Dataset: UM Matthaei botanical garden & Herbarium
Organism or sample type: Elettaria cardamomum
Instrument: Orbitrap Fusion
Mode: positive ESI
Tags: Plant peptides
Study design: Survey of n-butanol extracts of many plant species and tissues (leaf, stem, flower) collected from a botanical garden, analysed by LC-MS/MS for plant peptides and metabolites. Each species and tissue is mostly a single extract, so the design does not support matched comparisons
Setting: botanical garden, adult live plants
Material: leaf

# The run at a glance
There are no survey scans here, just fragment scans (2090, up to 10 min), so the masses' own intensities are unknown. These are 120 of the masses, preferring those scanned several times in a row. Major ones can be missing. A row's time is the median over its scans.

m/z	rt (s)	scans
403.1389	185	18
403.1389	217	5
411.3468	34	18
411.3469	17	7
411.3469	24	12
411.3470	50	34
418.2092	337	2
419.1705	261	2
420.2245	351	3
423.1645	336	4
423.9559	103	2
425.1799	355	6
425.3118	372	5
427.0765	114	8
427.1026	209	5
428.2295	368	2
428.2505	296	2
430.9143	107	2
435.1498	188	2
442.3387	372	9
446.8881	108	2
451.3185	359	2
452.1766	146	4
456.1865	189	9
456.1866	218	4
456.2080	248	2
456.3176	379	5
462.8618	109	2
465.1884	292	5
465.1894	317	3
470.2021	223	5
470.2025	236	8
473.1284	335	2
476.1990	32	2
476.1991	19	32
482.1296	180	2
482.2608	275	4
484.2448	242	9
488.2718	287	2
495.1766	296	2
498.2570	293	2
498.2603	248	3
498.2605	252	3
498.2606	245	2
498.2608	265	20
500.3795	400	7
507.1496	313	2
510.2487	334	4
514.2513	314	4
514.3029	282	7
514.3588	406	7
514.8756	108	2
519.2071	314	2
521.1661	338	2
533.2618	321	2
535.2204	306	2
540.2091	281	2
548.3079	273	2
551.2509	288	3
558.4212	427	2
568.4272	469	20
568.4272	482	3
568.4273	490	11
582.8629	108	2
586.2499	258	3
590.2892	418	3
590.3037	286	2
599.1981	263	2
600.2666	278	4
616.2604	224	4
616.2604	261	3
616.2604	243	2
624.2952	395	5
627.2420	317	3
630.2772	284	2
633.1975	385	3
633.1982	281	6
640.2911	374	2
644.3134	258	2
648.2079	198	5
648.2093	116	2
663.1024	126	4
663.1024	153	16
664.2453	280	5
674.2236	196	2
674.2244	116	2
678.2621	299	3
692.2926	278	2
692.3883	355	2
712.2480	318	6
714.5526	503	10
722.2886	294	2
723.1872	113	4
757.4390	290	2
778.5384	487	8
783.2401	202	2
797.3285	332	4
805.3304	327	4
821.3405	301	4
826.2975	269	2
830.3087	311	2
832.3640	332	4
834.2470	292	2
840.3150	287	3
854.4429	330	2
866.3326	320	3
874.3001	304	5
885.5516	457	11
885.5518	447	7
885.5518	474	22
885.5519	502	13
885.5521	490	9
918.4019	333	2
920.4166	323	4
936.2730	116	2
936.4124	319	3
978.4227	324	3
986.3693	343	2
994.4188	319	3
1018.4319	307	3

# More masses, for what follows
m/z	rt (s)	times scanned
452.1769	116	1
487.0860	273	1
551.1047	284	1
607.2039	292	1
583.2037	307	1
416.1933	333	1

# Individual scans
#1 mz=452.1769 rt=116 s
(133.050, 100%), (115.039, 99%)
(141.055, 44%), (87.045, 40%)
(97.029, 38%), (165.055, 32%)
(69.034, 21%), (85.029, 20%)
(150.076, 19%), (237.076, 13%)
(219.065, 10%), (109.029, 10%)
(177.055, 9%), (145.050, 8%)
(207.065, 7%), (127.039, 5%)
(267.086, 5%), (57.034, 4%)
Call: Tentatively COc1cc(OC2OC(COC3OCC(O)(CO)C3O)C(O)C(O)C2O)ccc1O or a related isomer (C18H26O12, [M+NH4]+).
Possible structures for C18H26O12 [M+NH4]+ (probability):
- COc1cc(OC2OC(COC3OCC(O)(CO)C3O)C(O)C(O)C2O)ccc1O (17%)
- COc1cc(OC2OC(CO)C(O)C(O)C2OC2OCC(O)(CO)C2O)ccc1O (5%)
- not listed (78%)
Peak assignments:
- 57.034 = C3H5O+
- 69.034 = C4H5O+
- 85.029 = C4H5O2+
- 87.045 = C4H7O2+
- 97.029 = C5H5O2+
- 109.029 = C6H5O2+
- 115.039 = C5H7O3+
- 127.039 = C6H7O3+
- 133.050 = C5H9O4+
- 141.055 = C7H9O3+
- 145.050 = C6H9O4+
- 150.076 = C5H12NO4+
- 165.055 = C9H9O3+
- 177.055 = C10H9O3+
- 207.065 = C11H11O4+
- 219.065 = C12H11O4+
- 237.076 = C12H13O5+

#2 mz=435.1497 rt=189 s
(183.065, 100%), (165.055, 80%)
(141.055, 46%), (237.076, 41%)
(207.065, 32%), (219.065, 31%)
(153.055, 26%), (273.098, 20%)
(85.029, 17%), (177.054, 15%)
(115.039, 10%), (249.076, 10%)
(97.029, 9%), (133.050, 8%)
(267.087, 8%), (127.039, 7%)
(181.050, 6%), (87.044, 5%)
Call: Tentatively COc1cc(O)c(C2OC(CO)C(O)C(O)C2OC2OCC(O)(CO)C2O)c(O)c1 or a related isomer (C18H26O12, [M+H]+). Likely class: Organooxygen compounds.
Possible structures for C18H26O12 [M+H]+ (probability):
- COc1cc(O)c(C2OC(CO)C(O)C(O)C2OC2OCC(O)(CO)C2O)c(O)c1 (41%)
- not listed (59%)
Peak assignments:
- 85.029 = C4H5O2+
- 87.044 = C4H7O2+
- 97.029 = C5H5O2+
- 115.039 = C5H7O3+
- 127.039 = C6H7O3+
- 133.050 = C5H9O4+
- 141.055 = C7H9O3+
- 153.055 = C8H9O3+
- 165.055 = C9H9O3+
- 177.054 = C10H9O3+
- 181.050 = C9H9O4+
- 183.065 = C9H11O4+
- 207.065 = C11H11O4+
- 219.065 = C12H11O4+
- 237.076 = C12H13O5+
- 267.087 = C13H15O6+
- 273.098 = C12H17O7+

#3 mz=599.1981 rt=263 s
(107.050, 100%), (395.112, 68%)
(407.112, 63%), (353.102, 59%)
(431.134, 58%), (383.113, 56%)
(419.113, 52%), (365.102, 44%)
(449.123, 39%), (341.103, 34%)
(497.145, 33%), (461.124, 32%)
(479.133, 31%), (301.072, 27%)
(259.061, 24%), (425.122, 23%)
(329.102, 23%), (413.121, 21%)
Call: Likely Phloretin + C-Hex, C-Hex, O=C(CCc1ccc(O)cc1)c1c(O)c(C2OC(CO)C(O)C(O)C2O)c(O)c(C2OC(CO)C(O)C(O)C2O)c1O (C27H34O15, [M+H]+).
Possible structures for C27H34O15 [M+H]+ (probability):
- Phloretin + C-Hex, C-Hex, O=C(CCc1ccc(O)cc1)c1c(O)c(C2OC(CO)C(O)C(O)C2O)c(O)c(C2OC(CO)C(O)C(O)C2O)c1O (75%)
- O=C(CCc1cc(C2OC(CO)C(O)C(O)C2O)c(O)c(C2OC(CO)C(O)C(O)C2O)c1)c1c(O)cc(O)cc1O (4%)
- not listed (21%)
Peak assignments:
- 107.050 = C7H7O+ hydroxybenzyl
- 259.061 = C14H11O5+
- 301.072 = C16H13O6+
- 329.102 = C18H17O6+
- 341.103 = C19H17O6+
- 419.113 = C24H19O7+
- 431.134 = C22H23O9+
- 449.123 = C25H21O8+
- 479.133 = C26H23O9+
- 497.145 = C26H25O10+

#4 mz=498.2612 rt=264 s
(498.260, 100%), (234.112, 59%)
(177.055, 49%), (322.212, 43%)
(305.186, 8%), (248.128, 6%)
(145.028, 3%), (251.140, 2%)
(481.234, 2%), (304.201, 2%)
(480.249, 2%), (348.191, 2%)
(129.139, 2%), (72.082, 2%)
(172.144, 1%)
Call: [M+H]+ of Di-feruloyl-spermidine (C27H35N3O6); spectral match. COc1cc(C=CC(=O)NCCCCNCCCNC(=O)C=Cc2ccc(O)c(OC)c2)ccc1O.
Peak assignments:
- 145.028 = C9H5O2+
- 177.055 = C10H9O3+ feruloyl acylium
- 234.112 = C13H16NO3+ from *CCCNC(=O)C=Cc1ccc(O)c(OC)c1
- 305.186 = C17H25N2O3+
- 322.212 = C17H28N3O3+
- 498.260 = C27H36N3O6+ precursor

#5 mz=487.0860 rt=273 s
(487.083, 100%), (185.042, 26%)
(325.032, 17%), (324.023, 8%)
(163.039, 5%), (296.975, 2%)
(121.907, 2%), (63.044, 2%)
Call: [M+Na]+ of C21H20O12: Hyperoside, O=c1c(OC2OC(CO)C(O)C(O)C2O)c(-c2ccc(O)c(O)c2)oc2cc(O)cc(O)c12, or an isomer much like it. Likely class: Flavonoids.
Possible structures for C21H20O12 [M+Na]+ (probability):
- Hyperoside, O=c1c(OC2OC(CO)C(O)C(O)C2O)c(-c2ccc(O)c(O)c2)oc2cc(O)cc(O)c12 (30%)
- Isoquercitroside, O=c1c(OC2OC(C(O)CO)C(O)C2O)c(-c2ccc(O)c(O)c2)oc2cc(O)cc(O)c12 (9%)
- O=c1c(OC2OC(CO)C(O)C(O)C2O)c(-c2cc(O)cc(O)c2)oc2cc(O)cc(O)c12 (3%)
- not listed (58%)
Peak assignments:
- 63.044 = C2H7O2+
- 163.039 = C9H7O3+
- 185.042 = C6H10NaO5+
- 324.023 = C15H9NaO7+•
- 325.032 = C15H10NaO7+
- 487.083 = C21H20NaO12+ precursor

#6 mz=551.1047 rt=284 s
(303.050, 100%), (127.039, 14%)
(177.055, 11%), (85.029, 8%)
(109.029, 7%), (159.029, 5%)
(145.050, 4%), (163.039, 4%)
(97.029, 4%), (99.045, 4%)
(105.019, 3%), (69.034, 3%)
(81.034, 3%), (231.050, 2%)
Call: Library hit: Quercetin 3-O-malonylglucoside; C24H22O15; [M+H]+; O=C(O)CC(=O)OCC1OC(Oc2c(-c3ccc(O)c(O)c3)oc3cc(O)cc(O)c3c2=O)C(O)C(O)C1O. Regioisomers cannot be ruled out by MS2.
Peak assignments:
- 69.034 = C4H5O+
- 81.034 = C5H5O+
- 85.029 = C4H5O2+
- 97.029 = C5H5O2+
- 99.045 = C5H7O2+
- 105.019 = C3H5O4+
- 109.029 = C6H5O2+
- 127.039 = C6H7O3+
- 145.050 = C6H9O4+
- 159.029 = C6H7O5+
- 231.050 = C9H11O7+
- 303.050 = C15H11O7+

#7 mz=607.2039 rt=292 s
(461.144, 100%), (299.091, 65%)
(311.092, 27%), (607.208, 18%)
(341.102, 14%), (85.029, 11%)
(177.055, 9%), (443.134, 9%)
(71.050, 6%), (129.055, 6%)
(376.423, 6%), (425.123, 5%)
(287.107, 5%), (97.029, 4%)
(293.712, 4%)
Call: [M+H]+ of C29H34O14; probably embinin, COc1ccc(-c2cc(=O)c3c(O)c(C4OC(CO)C(O)C(O)C4OC4OC(C)C(O)C(O)C4O)c(OC)cc3o2)cc1 or a near isomer.
Peak assignments:
- 71.050 = C4H7O+
- 85.029 = C4H5O2+
- 97.029 = C5H5O2+
- 129.055 = C6H9O3+
- 177.055 = C10H9O3+
- 287.107 = C20H15O2+
- 299.091 = C17H15O5+
- 311.092 = C18H15O5+
- 341.102 = C19H17O6+
- 425.123 = C23H21O8+
- 443.134 = C23H23O9+
- 461.144 = C23H25O10+
- 607.208 = C29H35O14+ precursor

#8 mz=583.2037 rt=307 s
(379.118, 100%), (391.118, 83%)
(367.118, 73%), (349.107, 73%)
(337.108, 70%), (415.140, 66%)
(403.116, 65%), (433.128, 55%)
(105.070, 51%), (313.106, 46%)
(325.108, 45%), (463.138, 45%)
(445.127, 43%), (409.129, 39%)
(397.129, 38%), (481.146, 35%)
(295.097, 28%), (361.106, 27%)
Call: Likely O=C(CCc1ccccc1)c1c(O)c(C2OC(CO)C(O)C(O)C2O)c(O)c(C2OC(CO)C(O)C(O)C2O)c1O (C27H34O14, [M+H]+). Some main peaks are unassigned, so the spectrum may be mixed.

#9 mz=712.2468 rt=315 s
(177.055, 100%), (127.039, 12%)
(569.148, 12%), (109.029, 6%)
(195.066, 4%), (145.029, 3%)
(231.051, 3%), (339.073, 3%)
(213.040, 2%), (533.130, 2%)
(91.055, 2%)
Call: Tentatively Securoside A, COc1cc(C=CC(=O)OCC2OC(OC3(CO)OC(CO)C(O)C3OC(=O)C=Cc3ccc(O)c(OC)c3)C(O)C(O)C2O)ccc1O or a related isomer (C32H38O17, [M+NH4]+).
Peak assignments:
- 109.029 = C6H5O2+
- 127.039 = C6H7O3+
- 177.055 = C10H9O3+
- 569.148 = C25H29O15+

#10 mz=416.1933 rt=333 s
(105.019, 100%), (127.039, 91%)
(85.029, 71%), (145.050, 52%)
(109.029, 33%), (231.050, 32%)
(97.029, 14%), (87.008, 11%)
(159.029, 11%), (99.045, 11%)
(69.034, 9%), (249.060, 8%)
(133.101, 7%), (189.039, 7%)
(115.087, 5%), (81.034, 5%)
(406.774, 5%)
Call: Tentatively Cc1ccc(C(C)C)cc1OC1OC(COC(=O)CC(=O)O)C(O)C(O)C1O or a related isomer (C19H26O9, [M+NH4]+).
Possible structures for C19H26O9 [M+NH4]+ (probability):
- Cc1ccc(C(C)C)cc1OC1OC(COC(=O)CC(=O)O)C(O)C(O)C1O (26%)
- Cc1ccc(C(C)C)c(OC2OC(COC(=O)CC(=O)O)C(O)C(O)C2O)c1 (in silico) (3%)
- not listed (71%)
Peak assignments:
- 69.034 = C4H5O+
- 81.034 = C5H5O+
- 85.029 = C4H5O2+
- 87.008 = C3H3O3+
- 97.029 = C5H5O2+
- 99.045 = C5H7O2+
- 105.019 = C3H5O4+
- 109.029 = C6H5O2+
- 127.039 = C6H7O3+
- 133.101 = C10H13+
- 145.050 = C6H9O4+
- 159.029 = C6H7O5+
- 189.039 = C7H9O6+
- 231.050 = C9H11O7+
- 249.060 = C9H13O8+

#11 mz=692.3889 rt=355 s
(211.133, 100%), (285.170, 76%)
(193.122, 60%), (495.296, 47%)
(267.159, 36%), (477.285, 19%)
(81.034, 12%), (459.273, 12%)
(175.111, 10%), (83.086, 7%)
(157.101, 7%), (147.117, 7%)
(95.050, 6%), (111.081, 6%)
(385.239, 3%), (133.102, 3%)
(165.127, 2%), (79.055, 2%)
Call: Likely the lipid MGDG 24:4;O4 (C33H54O14, [M+NH4]+).
Peak assignments:
- 81.034 = C5H5O+
- 83.086 = C6H11+
- 95.050 = C6H7O+
- 111.081 = C7H11O+
- 147.117 = C11H15+
- 157.101 = C12H13+
- 175.111 = C12H15O+
- 193.122 = C12H17O2+
- 211.133 = C12H19O3+
- 267.159 = C15H23O4+
- 285.170 = C15H25O5+
- 495.296 = C27H43O8+

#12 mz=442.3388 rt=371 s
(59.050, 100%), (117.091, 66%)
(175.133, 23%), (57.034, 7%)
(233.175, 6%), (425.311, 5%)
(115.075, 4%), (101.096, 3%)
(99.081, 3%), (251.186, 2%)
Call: Likely PPG (7), CC(O)COC(C)COC(C)COC(C)COC(C)COC(C)COC(C)CO (C21H44O8, [M+NH4]+).
Possible structures for C21H44O8 [M+NH4]+ (probability):
- PPG (7), CC(O)COC(C)COC(C)COC(C)COC(C)COC(C)COC(C)CO (86%)
- CC(O)COCC(C)OCC(C)OCC(C)OCC(C)OCC(C)OCC(C)O (3%)
- not listed (11%)
Peak assignments:
- 57.034 = C3H5O+
- 59.050 = C3H7O+
- 115.075 = C6H11O2+
- 117.091 = C6H13O2+
- 175.133 = C9H19O3+
- 233.175 = C12H25O4+
- 425.311 = C21H45O8+ (NH3 lost)

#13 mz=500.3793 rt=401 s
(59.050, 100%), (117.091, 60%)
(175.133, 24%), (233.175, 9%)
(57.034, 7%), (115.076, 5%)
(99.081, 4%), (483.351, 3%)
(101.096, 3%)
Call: Likely PPG (8), CC(O)COC(C)COC(C)COC(C)COC(C)COC(C)COC(C)COC(C)CO (C24H50O9, [M+NH4]+).
Possible structures for C24H50O9 [M+NH4]+ (probability):
- PPG (8), CC(O)COC(C)COC(C)COC(C)COC(C)COC(C)COC(C)COC(C)CO (72%)
- CC(O)COC(C)COC(C)COC(C)COCC(C)OCC(C)OCC(C)OCC(C)O (6%)
- not listed (22%)
Peak assignments:
- 57.034 = C3H5O+
- 59.050 = C3H7O+
- 99.081 = C6H11O+
- 115.076 = C6H11O2+
- 117.091 = C6H13O2+
- 175.133 = C9H19O3+
- 233.175 = C12H25O4+

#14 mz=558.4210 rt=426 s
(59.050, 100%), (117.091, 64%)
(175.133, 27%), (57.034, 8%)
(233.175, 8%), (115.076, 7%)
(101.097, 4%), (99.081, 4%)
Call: [M+NH4]+ of C27H56O10: PPG (9), CC(O)COC(C)COC(C)COC(C)COC(C)COC(C)COC(C)COC(C)COC(C)CO. Likely class: Organooxygen compounds.
Possible structures for C27H56O10 [M+NH4]+ (probability):
- PPG (9), CC(O)COC(C)COC(C)COC(C)COC(C)COC(C)COC(C)COC(C)COC(C)CO (97%)
- not listed (3%)
Peak assignments:
- 57.034 = C3H5O+
- 59.050 = C3H7O+
- 115.076 = C6H11O2+
- 117.091 = C6H13O2+
- 175.133 = C9H19O3+
- 233.175 = C12H25O4+

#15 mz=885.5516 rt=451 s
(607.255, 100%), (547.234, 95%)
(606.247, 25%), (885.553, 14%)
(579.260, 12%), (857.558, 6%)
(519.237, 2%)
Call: Tentatively Pheophytin-b, C=Cc1c(C)c2cc3nc(c4c5[nH]c(cc6nc(cc1[nH]2)C(C=O)=C6CC)c(C)c5C(=O)C4C(=O)OC)C(CCC(=O)OCC=C(C)CCCC(C)CCCC(C)CCCC(C)C)C3C or a related isomer (C55H72N4O6, [M+H]+).
Peak assignments:
- 547.234 = C33H31N4O4+
- 579.260 = C34H35N4O5+
- 606.247 = C35H34N4O6+•
- 607.255 = C35H35N4O6+
- 857.558 = C54H73N4O5+ (CO lost)
- 885.553 = C55H73N4O6+ precursor

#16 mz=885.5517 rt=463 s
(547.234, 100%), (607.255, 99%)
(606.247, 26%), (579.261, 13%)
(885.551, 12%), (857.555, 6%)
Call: Tentatively Pheophytin-b, C=Cc1c(C)c2cc3nc(c4c5[nH]c(cc6nc(cc1[nH]2)C(C=O)=C6CC)c(C)c5C(=O)C4C(=O)OC)C(CCC(=O)OCC=C(C)CCCC(C)CCCC(C)CCCC(C)C)C3C or a related isomer (C55H72N4O6, [M+H]+).
Peak assignments:
- 547.234 = C33H31N4O4+
- 579.261 = C34H35N4O5+
- 606.247 = C35H34N4O6+•
- 607.255 = C35H35N4O6+
- 857.555 = C54H73N4O5+ (CO lost)
- 885.551 = C55H73N4O6+ precursor

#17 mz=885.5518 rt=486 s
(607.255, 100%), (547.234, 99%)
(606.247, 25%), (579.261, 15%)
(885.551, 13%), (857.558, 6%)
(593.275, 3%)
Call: Tentatively Pheophytin-b, C=Cc1c(C)c2cc3nc(c4c5[nH]c(cc6nc(cc1[nH]2)C(C=O)=C6CC)c(C)c5C(=O)C4C(=O)OC)C(CCC(=O)OCC=C(C)CCCC(C)CCCC(C)CCCC(C)C)C3C or a related isomer (C55H72N4O6, [M+H]+).
Peak assignments:
- 547.234 = C33H31N4O4+
- 579.261 = C34H35N4O5+
- 606.247 = C35H34N4O6+•
- 607.255 = C35H35N4O6+
- 857.558 = C54H73N4O5+ (CO lost)
- 885.551 = C55H73N4O6+ precursor

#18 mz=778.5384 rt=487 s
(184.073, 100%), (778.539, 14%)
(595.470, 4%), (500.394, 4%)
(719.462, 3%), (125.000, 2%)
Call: Lipid PC 36:6 (C44H76NO8P, [M+H]+); chains and positions are not fixed.
Peak assignments:
- 184.073 = C5H15NO4P+
- 778.539 = C44H77NO8P+ precursor

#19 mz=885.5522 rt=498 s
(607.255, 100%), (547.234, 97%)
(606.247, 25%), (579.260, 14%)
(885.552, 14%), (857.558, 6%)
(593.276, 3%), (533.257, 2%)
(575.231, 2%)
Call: Tentatively Pheophytin-b, C=Cc1c(C)c2cc3nc(c4c5[nH]c(cc6nc(cc1[nH]2)C(C=O)=C6CC)c(C)c5C(=O)C4C(=O)OC)C(CCC(=O)OCC=C(C)CCCC(C)CCCC(C)CCCC(C)C)C3C or a related isomer (C55H72N4O6, [M+H]+). Likely class: Tetrapyrroles and derivatives.
Peak assignments:
- 547.234 = C33H31N4O4+
- 579.260 = C34H35N4O5+
- 606.247 = C35H34N4O6+•
- 607.255 = C35H35N4O6+
- 857.558 = C54H73N4O5+ (CO lost)
- 885.552 = C55H73N4O6+ precursor

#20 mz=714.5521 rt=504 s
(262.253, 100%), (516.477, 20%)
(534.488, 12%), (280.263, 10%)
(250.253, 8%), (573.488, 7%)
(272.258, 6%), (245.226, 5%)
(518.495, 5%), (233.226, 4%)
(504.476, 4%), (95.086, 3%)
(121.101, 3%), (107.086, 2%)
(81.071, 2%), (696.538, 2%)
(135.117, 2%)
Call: A weak lead: HexCer 34:2;O3, C40H75NO9, [M+H]+.
Peak assignments:
- 233.226 = C17H29+
- 245.226 = C18H29+
- 250.253 = C17H32N+
- 262.253 = C18H32N+
- 272.258 = C16H34NO2+
- 280.263 = C18H34NO+
- 516.477 = C34H62NO2+
- 518.495 = C34H64NO2+
- 534.488 = C34H64NO3+
- 573.488 = C37H65O4+

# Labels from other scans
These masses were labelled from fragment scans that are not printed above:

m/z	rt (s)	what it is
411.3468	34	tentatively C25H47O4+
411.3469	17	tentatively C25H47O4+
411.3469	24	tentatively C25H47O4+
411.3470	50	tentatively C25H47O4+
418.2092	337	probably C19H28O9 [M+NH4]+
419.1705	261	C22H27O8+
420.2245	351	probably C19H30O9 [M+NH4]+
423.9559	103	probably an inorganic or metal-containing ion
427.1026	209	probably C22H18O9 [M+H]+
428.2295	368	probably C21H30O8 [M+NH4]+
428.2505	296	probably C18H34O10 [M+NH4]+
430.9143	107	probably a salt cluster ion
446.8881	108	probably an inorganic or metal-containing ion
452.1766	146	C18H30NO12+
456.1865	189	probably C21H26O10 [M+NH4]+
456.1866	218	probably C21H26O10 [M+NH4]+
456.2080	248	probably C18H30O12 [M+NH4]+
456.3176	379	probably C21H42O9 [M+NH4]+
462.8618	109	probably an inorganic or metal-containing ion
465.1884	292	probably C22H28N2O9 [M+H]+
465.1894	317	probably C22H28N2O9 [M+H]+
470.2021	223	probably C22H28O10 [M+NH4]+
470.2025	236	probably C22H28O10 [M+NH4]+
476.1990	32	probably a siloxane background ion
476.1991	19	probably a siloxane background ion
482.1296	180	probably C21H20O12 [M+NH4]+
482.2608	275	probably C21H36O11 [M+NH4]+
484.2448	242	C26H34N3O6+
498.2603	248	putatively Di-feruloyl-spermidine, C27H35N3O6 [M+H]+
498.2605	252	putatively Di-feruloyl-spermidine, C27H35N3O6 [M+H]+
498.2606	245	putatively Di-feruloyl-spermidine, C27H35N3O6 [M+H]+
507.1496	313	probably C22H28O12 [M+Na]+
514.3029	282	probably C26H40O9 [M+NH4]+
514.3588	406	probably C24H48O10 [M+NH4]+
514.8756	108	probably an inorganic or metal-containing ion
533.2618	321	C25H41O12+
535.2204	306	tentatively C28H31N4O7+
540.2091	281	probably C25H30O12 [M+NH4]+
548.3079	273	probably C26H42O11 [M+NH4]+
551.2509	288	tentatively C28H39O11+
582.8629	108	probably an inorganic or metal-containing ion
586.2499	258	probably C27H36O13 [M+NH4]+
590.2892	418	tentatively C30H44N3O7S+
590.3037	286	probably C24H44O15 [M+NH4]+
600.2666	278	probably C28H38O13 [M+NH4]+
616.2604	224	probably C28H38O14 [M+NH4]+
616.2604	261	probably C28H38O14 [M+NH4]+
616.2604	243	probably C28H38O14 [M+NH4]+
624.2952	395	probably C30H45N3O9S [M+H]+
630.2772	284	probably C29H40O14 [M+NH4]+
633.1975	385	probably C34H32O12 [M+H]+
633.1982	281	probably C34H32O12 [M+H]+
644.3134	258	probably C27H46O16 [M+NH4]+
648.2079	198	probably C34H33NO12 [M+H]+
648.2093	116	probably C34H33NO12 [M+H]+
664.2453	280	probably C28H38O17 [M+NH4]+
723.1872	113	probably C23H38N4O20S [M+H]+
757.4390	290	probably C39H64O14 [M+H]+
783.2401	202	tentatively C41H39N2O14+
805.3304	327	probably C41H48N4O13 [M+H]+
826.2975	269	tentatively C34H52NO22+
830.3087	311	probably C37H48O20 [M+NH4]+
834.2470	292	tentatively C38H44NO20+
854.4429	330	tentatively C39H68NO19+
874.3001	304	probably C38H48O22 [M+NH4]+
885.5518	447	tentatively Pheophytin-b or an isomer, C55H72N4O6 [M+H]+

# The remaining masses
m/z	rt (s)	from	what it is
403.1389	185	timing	probably [M+H-2H2O]+ of the molecule that gives 456.1865 (C21H26O10)
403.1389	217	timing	probably [M+H-2H2O]+ of the molecule that gives 456.1866 (C21H26O10)
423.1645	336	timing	probably [M+Na]+ of the molecule that gives 418.2092 (C19H28O9)
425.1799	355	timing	probably [M+Na]+ of the molecule that gives 420.2245 (C19H30O9)
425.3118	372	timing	probably [M+H]+ of the molecule that gives 442.3387 (likely PPG (7)), usually a lab contaminant
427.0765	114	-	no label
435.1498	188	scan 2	tentatively COc1cc(O)c(C2OC(CO)C(O)C(O)C2OC2OCC(O)(CO)C2O)c(O)c1 or an isomer, C18H26O12 [M+H]+
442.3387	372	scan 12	likely PPG (7), C21H44O8 [M+NH4]+, usually a lab contaminant
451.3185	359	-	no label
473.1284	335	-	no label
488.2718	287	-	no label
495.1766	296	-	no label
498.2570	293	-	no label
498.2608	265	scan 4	putatively Di-feruloyl-spermidine, C27H35N3O6 [M+H]+
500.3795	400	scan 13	likely PPG (8), C24H50O9 [M+NH4]+, usually a lab contaminant
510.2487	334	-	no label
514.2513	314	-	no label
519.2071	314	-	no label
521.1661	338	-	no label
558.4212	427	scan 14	PPG (9), C27H56O10 [M+NH4]+, usually a lab contaminant
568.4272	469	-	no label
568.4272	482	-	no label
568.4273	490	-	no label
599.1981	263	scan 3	likely Phloretin + C-Hex, C-Hex, C27H34O15 [M+H]+
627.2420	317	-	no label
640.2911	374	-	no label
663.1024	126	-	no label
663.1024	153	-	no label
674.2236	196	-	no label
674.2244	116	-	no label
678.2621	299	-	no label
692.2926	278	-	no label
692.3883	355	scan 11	likely MGDG 24:4;O4, C33H54O14 [M+NH4]+
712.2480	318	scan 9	tentatively Securoside A or an isomer, C32H38O17 [M+NH4]+
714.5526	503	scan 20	tentatively HexCer 34:2;O3, C40H75NO9 [M+H]+
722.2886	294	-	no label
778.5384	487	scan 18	PC 36:6, C44H76NO8P [M+H]+
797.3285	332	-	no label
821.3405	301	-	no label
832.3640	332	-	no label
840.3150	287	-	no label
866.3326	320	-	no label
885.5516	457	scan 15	tentatively Pheophytin-b or an isomer, C55H72N4O6 [M+H]+
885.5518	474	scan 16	tentatively Pheophytin-b or an isomer, C55H72N4O6 [M+H]+
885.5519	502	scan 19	tentatively Pheophytin-b or an isomer, C55H72N4O6 [M+H]+
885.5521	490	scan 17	tentatively Pheophytin-b or an isomer, C55H72N4O6 [M+H]+
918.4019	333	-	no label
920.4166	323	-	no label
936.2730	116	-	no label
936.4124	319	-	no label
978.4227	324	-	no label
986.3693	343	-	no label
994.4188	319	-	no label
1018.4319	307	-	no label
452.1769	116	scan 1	tentatively COc1cc(OC2OC(COC3OCC(O)(CO)C3O)C(O)C(O)C2O)ccc1O or an isomer, C18H26O12 [M+NH4]+
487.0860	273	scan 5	Hyperoside or an isomer, C21H20O12 [M+Na]+
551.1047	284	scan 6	putatively Quercetin 3-O-malonylglucoside or an isomer, C24H22O15 [M+H]+
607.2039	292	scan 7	likely embinin or an isomer, C29H34O14 [M+H]+
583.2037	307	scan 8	likely O=C(CCc1ccccc1)c1c(O)c(C2OC(CO)C(O)C(O)C2O)c(O)c(C2OC(CO)C(O)C(O)C2O)c1O, C27H34O14 [M+H]+ (the spectrum may be mixed)
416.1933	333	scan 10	tentatively Cc1ccc(C(C)C)cc1OC1OC(COC(=O)CC(=O)O)C(O)C(O)C1O or an isomer, C19H26O9 [M+NH4]+

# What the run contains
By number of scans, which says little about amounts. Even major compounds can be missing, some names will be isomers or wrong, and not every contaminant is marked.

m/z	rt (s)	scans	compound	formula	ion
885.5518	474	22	tentatively Pheophytin-b or an isomer	C55H72N4O6	[M+H]+
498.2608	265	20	putatively Di-feruloyl-spermidine	C27H35N3O6	[M+H]+
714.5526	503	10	tentatively HexCer 34:2;O3	C40H75NO9	[M+H]+
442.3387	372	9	likely PPG (7), usually a lab contaminant	C21H44O8	[M+NH4]+
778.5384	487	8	PC 36:6	C44H76NO8P	[M+H]+
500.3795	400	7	likely PPG (8), usually a lab contaminant	C24H50O9	[M+NH4]+
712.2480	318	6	tentatively Securoside A or an isomer	C32H38O17	[M+NH4]+
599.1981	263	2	likely Phloretin + C-Hex, C-Hex	C27H34O15	[M+H]+
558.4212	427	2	PPG (9), usually a lab contaminant	C27H56O10	[M+NH4]+
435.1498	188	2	tentatively COc1cc(O)c(C2OC(CO)C(O)C(O)C2OC2OCC(O)(CO)C2O)c(O)c1 or an isomer	C18H26O12	[M+H]+
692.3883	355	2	likely MGDG 24:4;O4	C33H54O14	[M+NH4]+
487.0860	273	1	Hyperoside or an isomer	C21H20O12	[M+Na]+
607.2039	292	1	likely embinin or an isomer	C29H34O14	[M+H]+
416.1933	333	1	tentatively Cc1ccc(C(C)C)cc1OC1OC(COC(=O)CC(=O)O)C(O)C(O)C1O or an isomer	C19H26O9	[M+NH4]+
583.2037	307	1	likely O=C(CCc1ccccc1)c1c(O)c(C2OC(CO)C(O)C(O)C2O)c(O)c(C2OC(CO)C(O)C(O)C2O)c1O (the spectrum may be mixed)	C27H34O14	[M+H]+
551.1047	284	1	putatively Quercetin 3-O-malonylglucoside or an isomer	C24H22O15	[M+H]+
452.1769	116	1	tentatively COc1cc(OC2OC(COC3OCC(O)(CO)C3O)C(O)C(O)C2O)ccc1O or an isomer	C18H26O12	[M+NH4]+